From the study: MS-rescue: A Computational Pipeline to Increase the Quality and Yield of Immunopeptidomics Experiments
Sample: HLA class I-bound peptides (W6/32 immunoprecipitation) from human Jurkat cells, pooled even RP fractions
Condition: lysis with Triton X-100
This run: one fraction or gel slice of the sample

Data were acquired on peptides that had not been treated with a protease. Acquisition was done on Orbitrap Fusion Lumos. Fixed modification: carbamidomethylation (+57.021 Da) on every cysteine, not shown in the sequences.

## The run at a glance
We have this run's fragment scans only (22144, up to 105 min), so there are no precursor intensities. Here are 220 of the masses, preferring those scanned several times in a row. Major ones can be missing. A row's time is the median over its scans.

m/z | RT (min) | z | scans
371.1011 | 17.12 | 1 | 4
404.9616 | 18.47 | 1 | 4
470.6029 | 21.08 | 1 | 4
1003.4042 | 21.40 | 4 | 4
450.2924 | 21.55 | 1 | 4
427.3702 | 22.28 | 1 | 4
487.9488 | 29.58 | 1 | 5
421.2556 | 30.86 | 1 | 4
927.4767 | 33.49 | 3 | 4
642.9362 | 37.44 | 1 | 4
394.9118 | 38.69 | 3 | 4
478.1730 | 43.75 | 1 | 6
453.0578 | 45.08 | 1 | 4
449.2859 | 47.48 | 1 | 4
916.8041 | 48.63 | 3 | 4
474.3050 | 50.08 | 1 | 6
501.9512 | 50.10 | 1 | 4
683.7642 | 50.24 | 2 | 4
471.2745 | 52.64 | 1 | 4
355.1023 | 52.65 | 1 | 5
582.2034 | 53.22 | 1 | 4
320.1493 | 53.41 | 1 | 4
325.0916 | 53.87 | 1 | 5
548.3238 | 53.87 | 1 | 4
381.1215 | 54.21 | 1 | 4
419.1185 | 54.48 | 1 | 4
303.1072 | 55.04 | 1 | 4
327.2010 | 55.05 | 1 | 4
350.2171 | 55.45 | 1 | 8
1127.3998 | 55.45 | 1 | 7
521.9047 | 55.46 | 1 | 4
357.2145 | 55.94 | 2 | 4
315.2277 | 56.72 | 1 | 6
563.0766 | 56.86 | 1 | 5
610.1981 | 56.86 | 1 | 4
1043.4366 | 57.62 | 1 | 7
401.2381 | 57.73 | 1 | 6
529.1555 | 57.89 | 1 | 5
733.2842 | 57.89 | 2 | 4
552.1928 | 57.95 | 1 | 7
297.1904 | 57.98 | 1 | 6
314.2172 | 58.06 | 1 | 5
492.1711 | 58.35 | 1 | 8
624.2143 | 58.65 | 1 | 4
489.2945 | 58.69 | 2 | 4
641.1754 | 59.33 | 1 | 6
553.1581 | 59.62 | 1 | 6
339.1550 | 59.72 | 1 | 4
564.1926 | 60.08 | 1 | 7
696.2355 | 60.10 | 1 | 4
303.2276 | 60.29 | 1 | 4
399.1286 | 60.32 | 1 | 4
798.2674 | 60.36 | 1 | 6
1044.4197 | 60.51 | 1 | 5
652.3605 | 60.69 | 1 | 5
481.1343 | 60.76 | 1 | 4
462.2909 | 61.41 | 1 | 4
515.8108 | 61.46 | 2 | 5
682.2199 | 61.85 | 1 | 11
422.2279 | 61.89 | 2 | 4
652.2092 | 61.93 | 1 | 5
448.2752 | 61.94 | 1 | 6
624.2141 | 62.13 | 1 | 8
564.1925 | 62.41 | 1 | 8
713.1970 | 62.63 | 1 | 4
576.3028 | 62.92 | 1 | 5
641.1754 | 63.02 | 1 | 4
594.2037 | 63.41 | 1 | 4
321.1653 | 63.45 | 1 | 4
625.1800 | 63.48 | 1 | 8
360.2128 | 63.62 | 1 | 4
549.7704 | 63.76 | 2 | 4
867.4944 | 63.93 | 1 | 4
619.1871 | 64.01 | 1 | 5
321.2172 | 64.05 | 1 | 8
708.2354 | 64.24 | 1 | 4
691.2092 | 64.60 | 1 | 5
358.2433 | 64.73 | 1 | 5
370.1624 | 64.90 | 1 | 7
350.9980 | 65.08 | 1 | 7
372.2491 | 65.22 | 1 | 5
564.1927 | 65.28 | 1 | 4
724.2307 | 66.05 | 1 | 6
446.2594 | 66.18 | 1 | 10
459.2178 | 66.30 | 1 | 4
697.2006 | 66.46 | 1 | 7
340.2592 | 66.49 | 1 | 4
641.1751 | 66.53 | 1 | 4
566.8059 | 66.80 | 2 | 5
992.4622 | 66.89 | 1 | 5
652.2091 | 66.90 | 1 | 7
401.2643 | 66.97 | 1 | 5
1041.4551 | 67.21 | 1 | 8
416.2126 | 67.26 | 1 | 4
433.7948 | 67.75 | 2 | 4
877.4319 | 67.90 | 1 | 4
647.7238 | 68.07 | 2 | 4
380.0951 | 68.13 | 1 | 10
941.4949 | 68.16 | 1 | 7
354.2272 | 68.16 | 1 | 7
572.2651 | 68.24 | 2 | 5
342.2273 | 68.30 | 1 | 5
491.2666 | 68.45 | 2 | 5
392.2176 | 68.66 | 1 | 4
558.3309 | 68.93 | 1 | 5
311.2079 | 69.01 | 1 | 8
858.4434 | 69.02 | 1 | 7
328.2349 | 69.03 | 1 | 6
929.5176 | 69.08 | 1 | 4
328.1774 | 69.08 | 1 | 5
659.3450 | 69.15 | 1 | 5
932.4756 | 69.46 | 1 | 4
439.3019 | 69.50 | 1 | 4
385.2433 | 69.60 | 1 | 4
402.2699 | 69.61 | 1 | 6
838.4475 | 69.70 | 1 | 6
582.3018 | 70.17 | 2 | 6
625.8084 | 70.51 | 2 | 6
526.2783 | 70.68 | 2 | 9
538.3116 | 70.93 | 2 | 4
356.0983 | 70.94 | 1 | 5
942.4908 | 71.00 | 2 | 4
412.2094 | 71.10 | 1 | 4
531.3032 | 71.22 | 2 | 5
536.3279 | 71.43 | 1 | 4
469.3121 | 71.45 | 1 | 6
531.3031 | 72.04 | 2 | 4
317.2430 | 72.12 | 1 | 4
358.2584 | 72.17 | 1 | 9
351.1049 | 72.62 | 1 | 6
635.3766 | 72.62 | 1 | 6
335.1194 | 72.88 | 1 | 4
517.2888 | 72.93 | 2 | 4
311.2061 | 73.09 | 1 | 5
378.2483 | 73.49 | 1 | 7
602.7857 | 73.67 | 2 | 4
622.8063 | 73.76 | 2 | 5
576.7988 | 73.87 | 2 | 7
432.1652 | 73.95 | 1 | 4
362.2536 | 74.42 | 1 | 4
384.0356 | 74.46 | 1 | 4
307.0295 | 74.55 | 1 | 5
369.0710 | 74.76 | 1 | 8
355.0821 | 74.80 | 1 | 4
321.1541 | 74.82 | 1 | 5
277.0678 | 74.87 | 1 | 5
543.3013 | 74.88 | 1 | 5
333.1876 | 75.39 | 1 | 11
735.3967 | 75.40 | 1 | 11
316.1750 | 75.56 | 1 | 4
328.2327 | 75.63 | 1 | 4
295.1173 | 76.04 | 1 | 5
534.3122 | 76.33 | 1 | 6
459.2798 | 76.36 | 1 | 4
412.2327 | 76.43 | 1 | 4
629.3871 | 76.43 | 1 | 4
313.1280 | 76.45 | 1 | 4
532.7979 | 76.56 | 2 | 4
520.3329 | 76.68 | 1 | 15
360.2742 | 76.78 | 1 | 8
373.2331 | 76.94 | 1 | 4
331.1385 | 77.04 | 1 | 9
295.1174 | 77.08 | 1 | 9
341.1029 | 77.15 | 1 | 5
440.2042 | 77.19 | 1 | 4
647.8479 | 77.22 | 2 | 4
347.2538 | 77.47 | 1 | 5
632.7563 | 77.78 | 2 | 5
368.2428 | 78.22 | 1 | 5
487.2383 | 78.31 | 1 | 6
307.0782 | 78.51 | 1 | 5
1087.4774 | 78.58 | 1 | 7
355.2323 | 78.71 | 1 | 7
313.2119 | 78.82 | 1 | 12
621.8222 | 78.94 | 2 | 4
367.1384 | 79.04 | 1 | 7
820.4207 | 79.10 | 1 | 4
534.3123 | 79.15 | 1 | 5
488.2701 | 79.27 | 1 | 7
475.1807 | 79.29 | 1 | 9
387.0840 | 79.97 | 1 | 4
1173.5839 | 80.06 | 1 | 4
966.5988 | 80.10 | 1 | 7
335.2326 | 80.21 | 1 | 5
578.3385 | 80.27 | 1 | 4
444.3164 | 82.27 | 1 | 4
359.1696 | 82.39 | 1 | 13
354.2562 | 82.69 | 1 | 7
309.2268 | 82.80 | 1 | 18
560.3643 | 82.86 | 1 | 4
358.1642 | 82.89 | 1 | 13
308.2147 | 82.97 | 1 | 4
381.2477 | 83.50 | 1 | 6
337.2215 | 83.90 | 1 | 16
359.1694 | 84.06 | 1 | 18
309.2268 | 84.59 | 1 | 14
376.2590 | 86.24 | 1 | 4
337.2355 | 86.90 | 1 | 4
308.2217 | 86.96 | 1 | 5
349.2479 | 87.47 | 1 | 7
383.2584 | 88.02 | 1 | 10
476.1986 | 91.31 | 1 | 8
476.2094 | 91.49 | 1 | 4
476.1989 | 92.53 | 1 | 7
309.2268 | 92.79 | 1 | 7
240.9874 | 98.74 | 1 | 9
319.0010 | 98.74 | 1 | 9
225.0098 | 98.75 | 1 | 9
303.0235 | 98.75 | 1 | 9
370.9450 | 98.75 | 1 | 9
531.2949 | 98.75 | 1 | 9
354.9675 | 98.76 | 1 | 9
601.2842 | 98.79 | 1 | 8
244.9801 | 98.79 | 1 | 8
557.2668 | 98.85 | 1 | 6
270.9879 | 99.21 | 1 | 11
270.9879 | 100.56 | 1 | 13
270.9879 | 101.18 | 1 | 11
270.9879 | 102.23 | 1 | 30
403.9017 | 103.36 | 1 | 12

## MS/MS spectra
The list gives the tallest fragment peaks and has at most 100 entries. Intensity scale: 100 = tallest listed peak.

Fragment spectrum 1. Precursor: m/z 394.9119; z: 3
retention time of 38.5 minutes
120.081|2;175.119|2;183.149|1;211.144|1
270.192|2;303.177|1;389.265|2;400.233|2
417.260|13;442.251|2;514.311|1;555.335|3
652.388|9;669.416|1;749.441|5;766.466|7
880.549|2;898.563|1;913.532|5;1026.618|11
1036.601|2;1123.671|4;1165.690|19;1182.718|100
Proposed peptides:
* RLFPPLRQR (confidence 99%)
From: Ubiquitin-associated domain-containing protein 2 (UBAC2, Q8NBM4)
Labelled peaks:
1182.718  p+
417.260  b3+
1026.618  y8+
652.388  y5-NH3+
766.466  y6+
913.532  y7+
749.441  y6-NH3+
555.335  y4-NH3+
442.251  y3-NH3+
880.549  b7+
270.192  b2+
389.265  a3+
400.233  b3-NH3+
175.119  y1+
120.081  Imm-F
514.311  b4+
669.416  y5+
303.177  y2+

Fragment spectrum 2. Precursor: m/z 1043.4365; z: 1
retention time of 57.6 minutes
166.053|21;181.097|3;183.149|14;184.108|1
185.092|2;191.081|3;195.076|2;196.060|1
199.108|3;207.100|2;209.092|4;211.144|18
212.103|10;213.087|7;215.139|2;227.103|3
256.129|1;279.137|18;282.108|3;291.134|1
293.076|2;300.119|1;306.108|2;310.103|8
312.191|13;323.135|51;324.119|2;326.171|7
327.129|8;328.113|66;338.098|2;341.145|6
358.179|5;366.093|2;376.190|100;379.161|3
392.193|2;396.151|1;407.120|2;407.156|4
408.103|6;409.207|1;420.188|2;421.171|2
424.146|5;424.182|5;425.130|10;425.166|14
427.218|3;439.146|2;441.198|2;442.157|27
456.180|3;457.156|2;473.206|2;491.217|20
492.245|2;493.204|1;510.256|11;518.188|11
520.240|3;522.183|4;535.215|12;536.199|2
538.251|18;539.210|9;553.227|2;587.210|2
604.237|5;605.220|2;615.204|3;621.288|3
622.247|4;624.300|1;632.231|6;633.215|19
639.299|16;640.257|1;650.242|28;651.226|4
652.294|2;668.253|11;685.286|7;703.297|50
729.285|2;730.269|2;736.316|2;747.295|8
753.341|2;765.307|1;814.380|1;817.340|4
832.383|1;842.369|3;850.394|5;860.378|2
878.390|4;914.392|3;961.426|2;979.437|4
Proposed peptides:
* EPNPDDPLM[Oxidation] (confidence 99%)
From: Ubiquitin-conjugating enzyme E2 T (UBE2T, Q9NPD8)
Labelled peaks:
376.190  y3+
328.113  int. PDD
703.297  y6+
650.242  b6-H2O+
442.157  int. NPDD
166.053  y1+
491.217  y4+
279.137  y2+
538.251  int. PDDPL
639.299  y6-CH4SO+
425.166  int. PDDP
312.191  y3-CH4SO+
535.215  b5-H2O+
668.253  b6+
539.210  int. PNPDD
327.129  int. NPD
747.295  b7-H2O+
326.171  int. DPL
685.286  y6-H2O+
341.145  b3+
424.182  int. PNPD
358.179  y3-H2O+
850.394  a8+
979.437  p-CH4SO+
651.226  b6-NH3+
817.340  y7+
878.390  b8+
199.108  a2+
227.103  b2+
427.218  y4-CH4SO+
914.392  y8+
420.188  b4-H2O+
553.227  b5+
215.139  y2-CH4SO+
753.341  y7-CH4SO+
536.199  b5-NH3+
441.198  int. DDPL
860.378  b8-H2O+
421.171  b4-NH3+
473.206  y4-H2O+
765.307  b7+
640.257  a6+

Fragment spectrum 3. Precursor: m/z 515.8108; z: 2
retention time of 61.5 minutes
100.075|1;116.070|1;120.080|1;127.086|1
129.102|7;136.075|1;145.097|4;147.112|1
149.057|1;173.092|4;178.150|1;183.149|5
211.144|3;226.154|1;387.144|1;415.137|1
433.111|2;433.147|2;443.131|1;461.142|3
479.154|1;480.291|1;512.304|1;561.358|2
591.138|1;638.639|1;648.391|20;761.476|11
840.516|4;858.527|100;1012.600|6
Proposed peptides:
* ATPLSTLSLK (confidence 99%)
From: Lysine-specific histone demethylase 1A (KDM1A, O60341)
Labelled peaks:
858.527  y8+
648.391  y6+
761.476  y7+
129.102  y1-H2O+
183.149  int. PL-CO
145.097  a2+
840.516  y8-H2O+
173.092  b2+
211.144  int. PL
561.358  y5+
147.112  y1+
480.291  y9++
512.304  int. PLSTL

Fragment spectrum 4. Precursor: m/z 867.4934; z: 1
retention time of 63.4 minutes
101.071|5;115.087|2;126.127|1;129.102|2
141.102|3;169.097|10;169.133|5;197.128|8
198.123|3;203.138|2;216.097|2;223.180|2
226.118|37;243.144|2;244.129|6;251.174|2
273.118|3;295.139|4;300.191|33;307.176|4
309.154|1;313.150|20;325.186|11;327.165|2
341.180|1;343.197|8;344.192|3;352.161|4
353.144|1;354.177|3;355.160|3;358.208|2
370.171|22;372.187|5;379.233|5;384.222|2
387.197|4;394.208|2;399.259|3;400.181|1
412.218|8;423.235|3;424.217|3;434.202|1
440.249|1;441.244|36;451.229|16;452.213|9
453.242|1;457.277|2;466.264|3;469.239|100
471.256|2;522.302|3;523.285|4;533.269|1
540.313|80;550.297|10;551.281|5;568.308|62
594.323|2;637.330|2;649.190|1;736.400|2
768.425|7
Proposed peptides:
* VPQSGVPAL (confidence 99%)
From: Ataxin-2-like protein (ATXN2L, Q8WWM7)
Labelled peaks:
469.239  b5+
540.313  a6+
568.308  b6+
226.118  int. PQ
441.244  a5+
300.191  y3+
370.171  int. PQSG
313.150  int. PQS
451.229  b5-H2O+
325.186  b3+
169.097  int. PA
550.297  b6-H2O+
452.213  b5-NH3+
412.218  b4+
197.128  b2+
768.425  y8+
244.129  int. SGV
551.281  b6-NH3+
169.133  a2+
101.071  Imm-Q
372.187  int. QSGV
295.139  int. PQS-H2O
198.123  int. PQ-CO
273.118  int. QSG
141.102  int. PA-CO
399.259  y4+
203.138  y2+
216.097  int. QS
736.400  b8+
384.222  a4+
394.208  b4-H2O+
341.180  int. SGVP

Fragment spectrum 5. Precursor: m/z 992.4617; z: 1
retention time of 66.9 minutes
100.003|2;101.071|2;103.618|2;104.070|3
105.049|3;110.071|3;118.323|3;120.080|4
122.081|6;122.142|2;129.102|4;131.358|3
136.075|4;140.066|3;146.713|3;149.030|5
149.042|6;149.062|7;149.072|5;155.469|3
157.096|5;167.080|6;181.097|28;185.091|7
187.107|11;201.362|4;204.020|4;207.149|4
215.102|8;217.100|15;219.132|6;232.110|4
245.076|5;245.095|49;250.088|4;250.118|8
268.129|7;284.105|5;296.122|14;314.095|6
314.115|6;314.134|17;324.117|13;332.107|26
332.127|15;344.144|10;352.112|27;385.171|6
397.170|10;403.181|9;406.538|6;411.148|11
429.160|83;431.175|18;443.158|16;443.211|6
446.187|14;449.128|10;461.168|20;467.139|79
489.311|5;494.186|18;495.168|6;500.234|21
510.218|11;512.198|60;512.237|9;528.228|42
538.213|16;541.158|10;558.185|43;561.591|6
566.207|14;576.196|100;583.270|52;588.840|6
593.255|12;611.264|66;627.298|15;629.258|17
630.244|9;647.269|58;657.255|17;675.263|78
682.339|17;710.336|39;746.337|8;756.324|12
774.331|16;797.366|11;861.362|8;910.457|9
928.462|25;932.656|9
Proposed peptides:
* M[Oxidation]PSEDVVSL (confidence 99%)
From: Vacuolar protein sorting-associated protein 35 (VPS35, Q96QK1)
Labelled peaks:
576.196  b5+
429.160  int. PSED
675.263  b6+
611.264  b6-CH4SO+
512.198  b5-CH4SO+
647.269  a6+
245.095  b2+
558.185  b5-H2O+
528.228  int. PSEDV
710.336  b7-CH4SO+
181.097  b2-CH4SO+
332.107  int. SED
928.462  p-CH4SO+
461.168  b4+
431.175  int. SEDV
657.255  b6-H2O+
314.134  int. PSE
443.158  b4-H2O+
774.331  b7+
627.298  int. PSEDVV
332.127  b3+
217.100  a2+
296.122  int. PSE-H2O
756.324  b7-H2O+
797.366  b8-CH4SO+
344.144  int. EDV
397.170  b4-CH4SO+
861.362  b8+
746.337  a7+
268.129  b3-CH4SO+
314.095  int. SED-H2O
443.211  int. EDVV
219.132  y2+

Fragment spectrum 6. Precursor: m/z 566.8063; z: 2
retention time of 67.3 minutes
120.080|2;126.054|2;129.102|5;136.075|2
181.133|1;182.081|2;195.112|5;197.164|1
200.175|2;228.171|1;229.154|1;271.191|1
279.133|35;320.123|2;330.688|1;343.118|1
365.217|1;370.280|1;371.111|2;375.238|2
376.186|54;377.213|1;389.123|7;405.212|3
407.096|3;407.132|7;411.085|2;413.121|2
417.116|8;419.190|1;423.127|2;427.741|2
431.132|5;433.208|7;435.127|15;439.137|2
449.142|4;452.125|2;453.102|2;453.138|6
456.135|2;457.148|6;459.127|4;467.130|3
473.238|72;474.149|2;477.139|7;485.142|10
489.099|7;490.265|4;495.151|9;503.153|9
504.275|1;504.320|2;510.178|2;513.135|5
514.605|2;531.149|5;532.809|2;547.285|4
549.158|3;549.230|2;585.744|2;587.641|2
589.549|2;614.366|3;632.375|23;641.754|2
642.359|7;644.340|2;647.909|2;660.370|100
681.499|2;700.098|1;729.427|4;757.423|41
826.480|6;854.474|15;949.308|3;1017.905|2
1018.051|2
Proposed peptides:
* KVFDGIPPPY (confidence 99%)
From: Large ribosomal subunit protein uL13 (RPL13A, P40429) (or a close relative)
Labelled peaks:
660.370  b6+
473.238  y4+
376.186  y3+
757.423  b7+
279.133  y2+
632.375  a6+
854.474  b8+
433.208  int. FDGI
642.359  b6-H2O+
826.480  a8+
195.112  int. PP
729.427  a7+
490.265  b4+
547.285  b5+
200.175  a2+
136.075  Imm-Y
120.080  Imm-F
320.123  int. FDG
182.081  y1+
427.741  b8++
375.238  b3+
419.190  int. VFDG
330.688  b6++
228.171  b2+
365.217  int. GIPP

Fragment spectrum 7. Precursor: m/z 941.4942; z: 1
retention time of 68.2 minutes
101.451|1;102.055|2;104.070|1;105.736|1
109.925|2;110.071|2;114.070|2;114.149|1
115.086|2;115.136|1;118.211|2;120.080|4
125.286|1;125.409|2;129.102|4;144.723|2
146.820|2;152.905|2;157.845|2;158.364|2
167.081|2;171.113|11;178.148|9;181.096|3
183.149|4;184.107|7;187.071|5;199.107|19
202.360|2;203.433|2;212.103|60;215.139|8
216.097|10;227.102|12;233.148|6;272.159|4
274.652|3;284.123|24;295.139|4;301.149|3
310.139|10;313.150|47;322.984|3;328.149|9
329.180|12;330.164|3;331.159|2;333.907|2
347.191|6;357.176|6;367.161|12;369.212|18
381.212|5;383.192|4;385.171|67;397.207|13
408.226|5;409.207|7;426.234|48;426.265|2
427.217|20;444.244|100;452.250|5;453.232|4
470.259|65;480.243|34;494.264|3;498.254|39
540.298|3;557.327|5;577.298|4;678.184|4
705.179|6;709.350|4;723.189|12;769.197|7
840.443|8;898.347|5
Proposed peptides:
* TPEGLPNTL (confidence 99%)
From: Tyrosine-protein kinase BAZ1B (BAZ1B, Q9UIG0)
Labelled peaks:
444.244  y4+
385.171  b4+
470.259  a5+
212.103  int. PN
426.234  y4-H2O+
313.150  int. PNT
498.254  b5+
480.243  b5-H2O+
284.123  int. PEG
427.217  y4-NH3+
199.107  b2+
397.207  int. PEGL
329.180  y3-H2O+
227.102  int. PE
367.161  b4-H2O+
171.113  a2+
216.097  int. NT
328.149  b3+
215.139  y2-H2O+
840.443  y8+
184.107  int. PN-CO
233.148  y2+
347.191  y3+
357.176  a4+
557.327  y5+
187.071  int. EG
709.350  b7+
577.298  b6-H2O+
295.139  int. PNT-H2O
540.298  y5-NH3+
102.055  Imm-E

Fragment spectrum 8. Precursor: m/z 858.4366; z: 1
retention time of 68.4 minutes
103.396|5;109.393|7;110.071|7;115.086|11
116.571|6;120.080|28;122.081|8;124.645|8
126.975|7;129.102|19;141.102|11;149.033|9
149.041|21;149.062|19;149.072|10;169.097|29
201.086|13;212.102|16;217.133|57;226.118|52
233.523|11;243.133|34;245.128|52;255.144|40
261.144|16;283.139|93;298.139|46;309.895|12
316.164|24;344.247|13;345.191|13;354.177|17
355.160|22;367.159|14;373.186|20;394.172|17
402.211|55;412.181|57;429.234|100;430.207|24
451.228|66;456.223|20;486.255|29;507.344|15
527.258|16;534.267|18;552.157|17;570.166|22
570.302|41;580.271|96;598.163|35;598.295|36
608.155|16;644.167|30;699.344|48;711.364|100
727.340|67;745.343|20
Proposed peptides:
* FPAGGPAEL (confidence 99%)
From: Src-like-adapter 2 (SLA2, Q9H6Q3)
Labelled peaks:
429.234  y4+
711.364  y8+
283.139  int. PAGG
727.340  b8+
451.228  int. PAGGPA
217.133  a2+
402.211  a5+
245.128  b2+
226.118  int. PAG
699.344  a8+
298.139  int. PAE
570.302  a7+
598.295  b7+
243.133  y2-H2O+
486.255  y5+
120.080  Imm-F
316.164  b3+
430.207  b5+
355.160  int. GPAE
373.186  b4+
527.258  b6+
212.102  int. GGP
261.144  y2+
345.191  a4+

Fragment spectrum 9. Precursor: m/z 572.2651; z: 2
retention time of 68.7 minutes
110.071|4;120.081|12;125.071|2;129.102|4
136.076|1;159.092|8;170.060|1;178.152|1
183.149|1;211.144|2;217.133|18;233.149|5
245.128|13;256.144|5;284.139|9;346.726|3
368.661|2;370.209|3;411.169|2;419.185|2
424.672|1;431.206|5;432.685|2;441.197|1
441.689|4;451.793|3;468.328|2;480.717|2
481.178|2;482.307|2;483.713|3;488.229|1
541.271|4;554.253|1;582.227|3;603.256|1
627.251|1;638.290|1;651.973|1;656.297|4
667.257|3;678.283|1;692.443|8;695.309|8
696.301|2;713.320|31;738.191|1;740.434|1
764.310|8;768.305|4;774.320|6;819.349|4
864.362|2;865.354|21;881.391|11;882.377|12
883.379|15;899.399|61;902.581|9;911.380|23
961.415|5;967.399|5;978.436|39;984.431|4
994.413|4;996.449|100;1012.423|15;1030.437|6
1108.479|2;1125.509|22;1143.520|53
Proposed peptides:
* FPWGDGNHTL (confidence 99%)
From: Cytochrome c oxidase subunit 6A1, mitochondrial (COX6A1, P12074)
Labelled peaks:
996.449  y9+
899.399  y8+
1143.520  p+
978.436  y9-H2O+
713.320  y7+
911.380  b8+
217.133  a2+
883.379  a8+
1012.423  b9+
245.128  b2+
882.377  y8-NH3+
120.081  Imm-F
881.391  y8-H2O+
284.139  int. PW
695.309  y7-H2O+
159.092  Imm-W
774.320  b7+
233.149  y2+
256.144  int. PW-CO
431.206  b3+
110.071  Imm-H
441.689  y8-NH3++
994.413  b9-H2O+
541.271  y5+
984.431  a9+
656.297  y6+
370.209  y3+
603.256  b5+
627.251  int. PWGDGN
638.290  y6-H2O+
441.197  y8-H2O++
488.229  b4+

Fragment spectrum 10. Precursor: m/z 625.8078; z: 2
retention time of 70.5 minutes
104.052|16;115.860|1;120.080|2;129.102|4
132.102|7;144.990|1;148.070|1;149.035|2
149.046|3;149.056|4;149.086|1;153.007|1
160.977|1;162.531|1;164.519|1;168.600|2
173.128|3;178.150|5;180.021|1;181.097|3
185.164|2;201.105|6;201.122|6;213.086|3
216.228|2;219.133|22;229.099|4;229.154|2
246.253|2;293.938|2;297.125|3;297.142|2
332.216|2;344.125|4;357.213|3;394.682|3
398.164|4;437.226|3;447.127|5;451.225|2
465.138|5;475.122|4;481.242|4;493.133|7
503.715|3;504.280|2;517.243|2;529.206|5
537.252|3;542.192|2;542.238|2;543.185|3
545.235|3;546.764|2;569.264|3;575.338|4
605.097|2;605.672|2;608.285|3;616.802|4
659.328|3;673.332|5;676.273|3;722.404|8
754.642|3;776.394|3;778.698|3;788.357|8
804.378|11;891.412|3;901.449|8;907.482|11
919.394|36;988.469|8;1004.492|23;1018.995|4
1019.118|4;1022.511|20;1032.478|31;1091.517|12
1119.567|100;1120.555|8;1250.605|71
Proposed peptides:
* MPDGQFKDISL (confidence 99%)
From: Peroxiredoxin-1 (PRDX1, Q06830)
Labelled peaks:
1119.567  y10+
1250.605  p+
919.394  b8+
1032.478  b9+
1004.492  y9-H2O+
219.133  y2+
1022.511  y9+
104.052  Imm-M
907.482  y8+
722.404  y6+
132.102  y1+
201.105  a2+
201.122  y2-H2O+
529.206  b5+
673.332  int. PDGQFK
575.338  y5+
344.125  b3+
398.164  int. PDGQ
229.099  b2+
616.802  p-H2O++
357.213  int. KDI
213.086  int. PD
676.273  b6+
545.235  int. PDGQF
504.280  int. FKDI
332.216  y3+
120.080  Imm-F

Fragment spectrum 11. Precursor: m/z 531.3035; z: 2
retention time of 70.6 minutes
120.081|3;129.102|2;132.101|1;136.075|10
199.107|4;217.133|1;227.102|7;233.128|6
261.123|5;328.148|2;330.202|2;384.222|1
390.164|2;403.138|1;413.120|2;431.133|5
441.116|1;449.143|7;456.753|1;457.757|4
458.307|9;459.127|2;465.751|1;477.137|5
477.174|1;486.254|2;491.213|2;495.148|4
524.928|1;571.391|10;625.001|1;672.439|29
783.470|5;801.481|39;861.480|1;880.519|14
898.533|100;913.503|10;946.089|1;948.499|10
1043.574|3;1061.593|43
Proposed peptides:
* YPETLGRLL (confidence 99%)
From: SEC14-like protein 1 (SEC14L1, Q92503) (or a close relative)
Labelled peaks:
898.533  y8+
1061.593  p+
801.481  y7+
672.439  y6+
880.519  y8-H2O+
136.075  Imm-Y
571.391  y5+
458.307  y4+
227.102  int. PE
233.128  a2+
261.123  b2+
783.470  y7-H2O+
199.107  int. PE-CO
390.164  b3+
328.148  int. PET
491.213  b4+
456.753  b8-H2O++
465.751  b8++
132.101  y1+

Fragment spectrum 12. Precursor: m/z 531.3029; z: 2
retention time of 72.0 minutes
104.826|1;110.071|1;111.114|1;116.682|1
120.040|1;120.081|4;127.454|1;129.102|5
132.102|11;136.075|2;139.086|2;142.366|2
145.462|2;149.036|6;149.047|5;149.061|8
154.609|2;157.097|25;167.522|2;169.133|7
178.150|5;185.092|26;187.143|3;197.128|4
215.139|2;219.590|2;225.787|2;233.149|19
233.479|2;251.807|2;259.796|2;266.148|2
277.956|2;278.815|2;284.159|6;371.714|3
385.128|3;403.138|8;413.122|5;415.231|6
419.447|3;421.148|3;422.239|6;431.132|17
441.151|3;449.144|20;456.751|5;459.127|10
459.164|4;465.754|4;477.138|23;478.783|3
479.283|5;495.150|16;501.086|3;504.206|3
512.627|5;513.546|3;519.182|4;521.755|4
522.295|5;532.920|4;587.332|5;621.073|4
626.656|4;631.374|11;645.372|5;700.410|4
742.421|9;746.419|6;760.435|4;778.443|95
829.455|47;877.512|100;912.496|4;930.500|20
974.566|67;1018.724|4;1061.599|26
Proposed peptides:
* SPVFRLETL (confidence 99%)
From: Transient receptor potential cation channel subfamily V member 2 (TRPV2, Q9Y5S1)
Labelled peaks:
877.512  y7+
778.443  y6+
974.566  y8+
829.455  b7+
185.092  b2+
1061.599  p+
157.097  a2+
930.500  b8+
233.149  y2+
631.374  y5+
132.102  y1+
742.421  int. PVFRLE
169.133  int. PV-CO
415.231  b7++
284.159  b3+
522.295  p-H2O++
587.332  b5+
456.751  b8-H2O++
465.754  b8++
120.081  Imm-F
912.496  b8-H2O+
760.435  y6-H2O+
197.128  int. PV
700.410  b6+
478.783  y8-H2O++
266.148  b3-H2O+
215.139  y2-H2O+

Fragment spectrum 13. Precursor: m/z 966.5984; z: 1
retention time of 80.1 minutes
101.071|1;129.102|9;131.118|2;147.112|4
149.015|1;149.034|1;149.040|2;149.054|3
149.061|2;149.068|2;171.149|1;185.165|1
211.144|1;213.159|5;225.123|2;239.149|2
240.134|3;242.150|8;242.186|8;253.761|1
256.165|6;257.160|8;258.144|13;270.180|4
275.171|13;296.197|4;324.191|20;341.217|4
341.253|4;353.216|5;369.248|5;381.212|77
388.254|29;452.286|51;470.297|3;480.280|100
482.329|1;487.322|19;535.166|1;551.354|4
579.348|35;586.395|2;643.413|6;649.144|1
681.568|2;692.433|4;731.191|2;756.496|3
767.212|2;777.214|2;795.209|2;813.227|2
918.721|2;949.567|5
Proposed peptides:
* PVPSVVKQI (confidence 90%)
From: Ras-associated and pleckstrin homology domains-containing protein 1 (RAPH1, Q70E73)
Labelled peaks:
480.280  b5+
381.212  b4+
452.286  a5+
579.348  b6+
388.254  y3+
487.322  y4+
257.160  int. KQ
242.150  y2-H2O+
353.216  a4+
949.567  p-NH3+
551.354  a6+
470.297  y4-NH3+
586.395  y5+
101.071  Imm-Q

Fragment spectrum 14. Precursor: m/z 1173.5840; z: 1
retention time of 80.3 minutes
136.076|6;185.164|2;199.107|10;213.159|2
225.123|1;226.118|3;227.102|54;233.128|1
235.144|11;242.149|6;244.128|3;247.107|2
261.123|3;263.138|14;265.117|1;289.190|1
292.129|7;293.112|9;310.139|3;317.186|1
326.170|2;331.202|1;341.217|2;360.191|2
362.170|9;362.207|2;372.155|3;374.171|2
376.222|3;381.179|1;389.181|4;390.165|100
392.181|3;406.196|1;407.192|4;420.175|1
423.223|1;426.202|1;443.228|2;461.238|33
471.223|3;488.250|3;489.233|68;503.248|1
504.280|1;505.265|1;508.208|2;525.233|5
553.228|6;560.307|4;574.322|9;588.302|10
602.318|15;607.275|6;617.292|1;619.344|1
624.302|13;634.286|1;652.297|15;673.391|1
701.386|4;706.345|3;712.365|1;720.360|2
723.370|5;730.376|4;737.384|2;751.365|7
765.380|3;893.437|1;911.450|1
Proposed peptides:
* VYPEYVIQY (confidence 99%)
From: Protein mono-ADP-ribosyltransferase PARP12 (PARP12, Q9H0J9)
Labelled peaks:
390.165  int. YPE
489.233  b4+
461.238  a4+
652.297  b5+
602.318  int. PEYVI
263.138  b2+
624.302  a5+
235.144  a2+
292.129  y2-H2O+
751.365  b6+
553.228  int. YPEY
136.076  Imm-Y
723.370  a6+
730.376  int. PEYVIQ
376.222  int. YVI
310.139  y2+
471.223  b4-H2O+
392.181  int. EYV
372.155  int. YPE-H2O
341.217  int. VIQ
374.171  int. EYV-H2O
360.191  b3+
505.265  y4-NH3+
504.280  y4-H2O+
423.223  y3+
893.437  y7-H2O+
911.450  y7+
634.286  b5-H2O+

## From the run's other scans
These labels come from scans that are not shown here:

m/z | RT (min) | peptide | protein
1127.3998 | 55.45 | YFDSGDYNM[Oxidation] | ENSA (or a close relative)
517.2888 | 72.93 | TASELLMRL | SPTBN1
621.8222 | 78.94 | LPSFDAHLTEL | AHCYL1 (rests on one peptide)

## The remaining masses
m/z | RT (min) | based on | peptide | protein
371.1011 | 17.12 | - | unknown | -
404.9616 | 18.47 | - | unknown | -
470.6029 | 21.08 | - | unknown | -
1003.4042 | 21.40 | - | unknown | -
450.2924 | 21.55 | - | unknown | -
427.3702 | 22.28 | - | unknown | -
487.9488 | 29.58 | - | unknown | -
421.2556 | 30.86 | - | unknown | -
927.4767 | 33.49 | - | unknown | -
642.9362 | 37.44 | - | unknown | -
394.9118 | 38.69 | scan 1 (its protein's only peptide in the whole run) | RLFPPLRQR | UBAC2 (rests on one peptide)
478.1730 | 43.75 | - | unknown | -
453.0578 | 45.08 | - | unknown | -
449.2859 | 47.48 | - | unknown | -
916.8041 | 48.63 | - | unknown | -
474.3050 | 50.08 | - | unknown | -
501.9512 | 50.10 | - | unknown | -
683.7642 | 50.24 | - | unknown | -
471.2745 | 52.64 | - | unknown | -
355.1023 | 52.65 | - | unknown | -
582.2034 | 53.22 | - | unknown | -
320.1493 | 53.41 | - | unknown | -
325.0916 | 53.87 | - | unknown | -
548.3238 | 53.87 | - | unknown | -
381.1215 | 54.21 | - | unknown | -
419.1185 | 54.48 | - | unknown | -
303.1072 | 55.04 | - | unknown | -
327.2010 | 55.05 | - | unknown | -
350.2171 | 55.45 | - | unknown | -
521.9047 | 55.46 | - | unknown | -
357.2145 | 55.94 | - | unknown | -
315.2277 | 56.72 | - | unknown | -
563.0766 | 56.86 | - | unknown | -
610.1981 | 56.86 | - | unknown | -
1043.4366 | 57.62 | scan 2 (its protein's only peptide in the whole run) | EPNPDDPLM[Oxidation] | UBE2T (rests on one peptide)
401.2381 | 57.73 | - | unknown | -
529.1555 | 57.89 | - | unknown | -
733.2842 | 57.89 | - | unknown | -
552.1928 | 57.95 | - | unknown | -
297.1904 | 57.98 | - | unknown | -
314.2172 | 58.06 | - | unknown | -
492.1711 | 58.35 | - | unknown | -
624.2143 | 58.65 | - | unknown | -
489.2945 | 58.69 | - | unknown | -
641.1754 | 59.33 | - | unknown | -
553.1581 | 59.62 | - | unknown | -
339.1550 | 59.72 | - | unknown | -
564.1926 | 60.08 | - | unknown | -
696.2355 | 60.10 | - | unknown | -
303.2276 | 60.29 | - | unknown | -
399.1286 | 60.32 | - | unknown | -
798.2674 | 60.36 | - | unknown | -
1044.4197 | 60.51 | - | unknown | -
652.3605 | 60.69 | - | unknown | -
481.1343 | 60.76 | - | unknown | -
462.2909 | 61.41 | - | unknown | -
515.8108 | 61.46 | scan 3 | ATPLSTLSLK | KDM1A
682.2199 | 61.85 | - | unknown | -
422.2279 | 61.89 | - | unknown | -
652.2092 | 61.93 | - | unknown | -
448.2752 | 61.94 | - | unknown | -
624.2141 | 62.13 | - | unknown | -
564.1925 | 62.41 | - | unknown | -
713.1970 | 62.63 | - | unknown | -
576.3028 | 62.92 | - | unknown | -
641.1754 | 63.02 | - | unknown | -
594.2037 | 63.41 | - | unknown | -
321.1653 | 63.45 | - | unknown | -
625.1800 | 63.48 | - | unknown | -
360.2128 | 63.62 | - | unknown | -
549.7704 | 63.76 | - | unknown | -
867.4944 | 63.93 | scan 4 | VPQSGVPAL | ATXN2L
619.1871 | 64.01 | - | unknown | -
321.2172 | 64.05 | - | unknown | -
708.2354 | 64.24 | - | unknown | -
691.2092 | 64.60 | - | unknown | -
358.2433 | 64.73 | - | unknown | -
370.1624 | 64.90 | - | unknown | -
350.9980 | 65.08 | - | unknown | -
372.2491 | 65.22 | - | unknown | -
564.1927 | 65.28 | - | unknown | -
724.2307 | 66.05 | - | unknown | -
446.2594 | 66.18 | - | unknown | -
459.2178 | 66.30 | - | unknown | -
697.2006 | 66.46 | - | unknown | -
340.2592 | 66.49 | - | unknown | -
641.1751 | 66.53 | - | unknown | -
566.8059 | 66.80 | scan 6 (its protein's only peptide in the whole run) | KVFDGIPPPY | RPL13A (or a close relative) (rests on one peptide)
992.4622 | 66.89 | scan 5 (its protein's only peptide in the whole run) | M[Oxidation]PSEDVVSL | VPS35 (rests on one peptide)
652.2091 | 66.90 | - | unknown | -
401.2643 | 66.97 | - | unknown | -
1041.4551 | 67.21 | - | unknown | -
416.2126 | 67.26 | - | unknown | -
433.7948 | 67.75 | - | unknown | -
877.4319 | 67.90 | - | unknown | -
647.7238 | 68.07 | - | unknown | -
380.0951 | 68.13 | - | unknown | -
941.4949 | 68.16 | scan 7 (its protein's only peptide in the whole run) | TPEGLPNTL | BAZ1B (rests on one peptide)
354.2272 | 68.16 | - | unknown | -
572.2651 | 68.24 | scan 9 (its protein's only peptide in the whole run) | FPWGDGNHTL | COX6A1 (rests on one peptide)
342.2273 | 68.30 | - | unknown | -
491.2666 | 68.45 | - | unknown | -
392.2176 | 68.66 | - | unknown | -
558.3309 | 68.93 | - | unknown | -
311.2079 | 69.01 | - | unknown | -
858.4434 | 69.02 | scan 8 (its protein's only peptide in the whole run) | FPAGGPAEL | SLA2 (rests on one peptide)
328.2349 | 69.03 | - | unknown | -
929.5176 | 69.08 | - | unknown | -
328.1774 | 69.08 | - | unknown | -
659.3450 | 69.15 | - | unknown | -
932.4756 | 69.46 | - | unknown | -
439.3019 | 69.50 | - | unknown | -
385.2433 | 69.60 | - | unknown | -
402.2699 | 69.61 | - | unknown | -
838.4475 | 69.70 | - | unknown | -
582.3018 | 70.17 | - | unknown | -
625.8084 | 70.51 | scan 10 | MPDGQFKDISL | PRDX1
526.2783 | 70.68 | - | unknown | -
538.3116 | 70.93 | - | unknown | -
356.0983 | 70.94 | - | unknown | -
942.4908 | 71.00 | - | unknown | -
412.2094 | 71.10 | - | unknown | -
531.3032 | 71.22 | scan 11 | YPETLGRLL | SEC14L1 (or a close relative)
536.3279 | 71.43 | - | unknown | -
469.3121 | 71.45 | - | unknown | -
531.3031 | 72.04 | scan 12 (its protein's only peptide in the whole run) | SPVFRLETL | TRPV2 (rests on one peptide)
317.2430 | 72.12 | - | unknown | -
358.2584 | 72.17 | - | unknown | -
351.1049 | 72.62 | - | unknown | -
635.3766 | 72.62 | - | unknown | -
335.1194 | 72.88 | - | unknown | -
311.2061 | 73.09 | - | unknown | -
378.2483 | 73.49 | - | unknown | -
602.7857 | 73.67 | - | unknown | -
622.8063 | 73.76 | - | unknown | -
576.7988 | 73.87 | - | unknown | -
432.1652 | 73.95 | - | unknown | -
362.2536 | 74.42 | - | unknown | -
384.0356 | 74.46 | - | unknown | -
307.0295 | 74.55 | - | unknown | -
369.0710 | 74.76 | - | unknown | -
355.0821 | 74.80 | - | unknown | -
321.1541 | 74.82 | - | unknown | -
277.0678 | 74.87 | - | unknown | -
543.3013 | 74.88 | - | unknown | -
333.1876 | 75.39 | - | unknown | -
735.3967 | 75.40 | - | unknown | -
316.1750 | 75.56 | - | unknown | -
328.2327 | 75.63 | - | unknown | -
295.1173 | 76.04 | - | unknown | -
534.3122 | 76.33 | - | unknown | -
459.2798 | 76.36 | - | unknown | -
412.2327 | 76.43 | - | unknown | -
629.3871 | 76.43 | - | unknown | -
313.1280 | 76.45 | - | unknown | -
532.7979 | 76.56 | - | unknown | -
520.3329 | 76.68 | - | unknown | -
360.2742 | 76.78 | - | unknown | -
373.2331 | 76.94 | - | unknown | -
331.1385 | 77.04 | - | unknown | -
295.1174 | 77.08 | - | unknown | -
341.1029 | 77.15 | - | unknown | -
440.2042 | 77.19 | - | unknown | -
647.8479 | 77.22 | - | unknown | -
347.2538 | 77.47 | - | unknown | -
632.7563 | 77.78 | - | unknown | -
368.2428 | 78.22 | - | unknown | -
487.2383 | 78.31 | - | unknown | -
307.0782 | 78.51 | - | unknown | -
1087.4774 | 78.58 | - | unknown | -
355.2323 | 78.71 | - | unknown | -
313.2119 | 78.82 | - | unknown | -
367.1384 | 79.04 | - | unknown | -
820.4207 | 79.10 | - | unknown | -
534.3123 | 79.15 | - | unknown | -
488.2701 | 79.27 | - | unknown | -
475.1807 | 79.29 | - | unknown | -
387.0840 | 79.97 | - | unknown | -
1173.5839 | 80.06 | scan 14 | VYPEYVIQY | PARP12
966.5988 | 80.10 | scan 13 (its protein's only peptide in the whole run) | PVPSVVKQI | RAPH1 (rests on one peptide)
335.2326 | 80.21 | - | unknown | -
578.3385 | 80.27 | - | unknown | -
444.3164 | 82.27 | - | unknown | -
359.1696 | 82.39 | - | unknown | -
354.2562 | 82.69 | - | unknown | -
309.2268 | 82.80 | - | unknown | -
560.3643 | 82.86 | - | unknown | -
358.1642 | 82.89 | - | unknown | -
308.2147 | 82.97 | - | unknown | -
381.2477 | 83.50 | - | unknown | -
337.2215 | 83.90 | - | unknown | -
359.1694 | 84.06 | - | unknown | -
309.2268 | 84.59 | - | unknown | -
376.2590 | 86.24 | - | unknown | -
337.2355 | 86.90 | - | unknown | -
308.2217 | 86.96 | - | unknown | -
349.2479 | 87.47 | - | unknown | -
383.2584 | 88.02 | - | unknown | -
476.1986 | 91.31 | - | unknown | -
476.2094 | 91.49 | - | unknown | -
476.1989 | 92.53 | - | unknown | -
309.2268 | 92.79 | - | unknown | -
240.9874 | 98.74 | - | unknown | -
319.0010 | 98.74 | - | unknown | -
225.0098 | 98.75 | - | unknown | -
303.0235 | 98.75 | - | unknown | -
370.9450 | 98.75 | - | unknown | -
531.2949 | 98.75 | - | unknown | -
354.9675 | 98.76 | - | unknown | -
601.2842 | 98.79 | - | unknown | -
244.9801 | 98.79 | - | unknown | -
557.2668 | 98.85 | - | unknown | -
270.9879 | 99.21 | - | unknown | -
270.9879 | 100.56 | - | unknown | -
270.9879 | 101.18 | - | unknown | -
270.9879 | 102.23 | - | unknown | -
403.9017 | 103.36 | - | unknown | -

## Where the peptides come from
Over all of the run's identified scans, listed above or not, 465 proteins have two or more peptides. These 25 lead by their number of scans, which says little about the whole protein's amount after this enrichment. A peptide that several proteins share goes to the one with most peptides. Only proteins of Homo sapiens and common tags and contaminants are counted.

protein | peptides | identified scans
Histone H1.3 (H1-3, P16402) | 21 | 33
Histone H4 (H4C1, P62805) | 3 | 15
Actin, cytoplasmic 2 (ACTG1, P63261) (or a close relative) | 5 | 14
Ubiquitin-ribosomal protein eL40 fusion protein (UBA52, P62987) (or a close relative) | 3 | 11
Albumin (ALB, P02768) | 8 | 10
Fatty acid synthase (FASN, P49327) | 8 | 10
Small ribosomal subunit protein uS14 (RPS29, P62273) | 7 | 10
Large ribosomal subunit protein uL2 (RPL8, P62917) | 5 | 10
Ubiquitin-like FUBI-ribosomal protein eS30 fusion protein (FAU, P62861) | 5 | 10
Large ribosomal subunit protein eL30 (RPL30, P62888) | 3 | 10
Small ribosomal subunit protein eS6 (RPS6, P62753) | 6 | 9
Lamina-associated polypeptide 2, isoforms beta/gamma (TMPO, P42167) | 6 | 9
T-complex protein 1 subunit theta (CCT8, P50990) | 6 | 9
Small ribosomal subunit protein eS1 (RPS3A, P61247) | 5 | 9
Lysine-specific histone demethylase 1A (KDM1A, O60341) | 4 | 9
Dynein light chain roadblock-type 1 (DYNLRB1, Q9NP97) | 2 | 9
Filamin-A (FLNA, P21333) | 6 | 8
DNA-dependent protein kinase catalytic subunit (PRKDC, P78527) | 6 | 8
Small ribosomal subunit protein eS17 (RPS17, P08708) | 5 | 8
BOS complex subunit NOMO1 (NOMO1, Q15155) (or a close relative) | 5 | 8
Large ribosomal subunit protein eL8 (RPL7A, P62424) | 5 | 8
HLA class I histocompatibility antigen, A alpha chain (HLA-A, P04439) | 5 | 8
THO complex subunit 4 (ALYREF, Q86V81) | 4 | 8
Small ribosomal subunit protein eS7 (RPS7, P62081) | 3 | 8
Alpha-endosulfine (ENSA, O43768) (or a close relative) | 2 | 8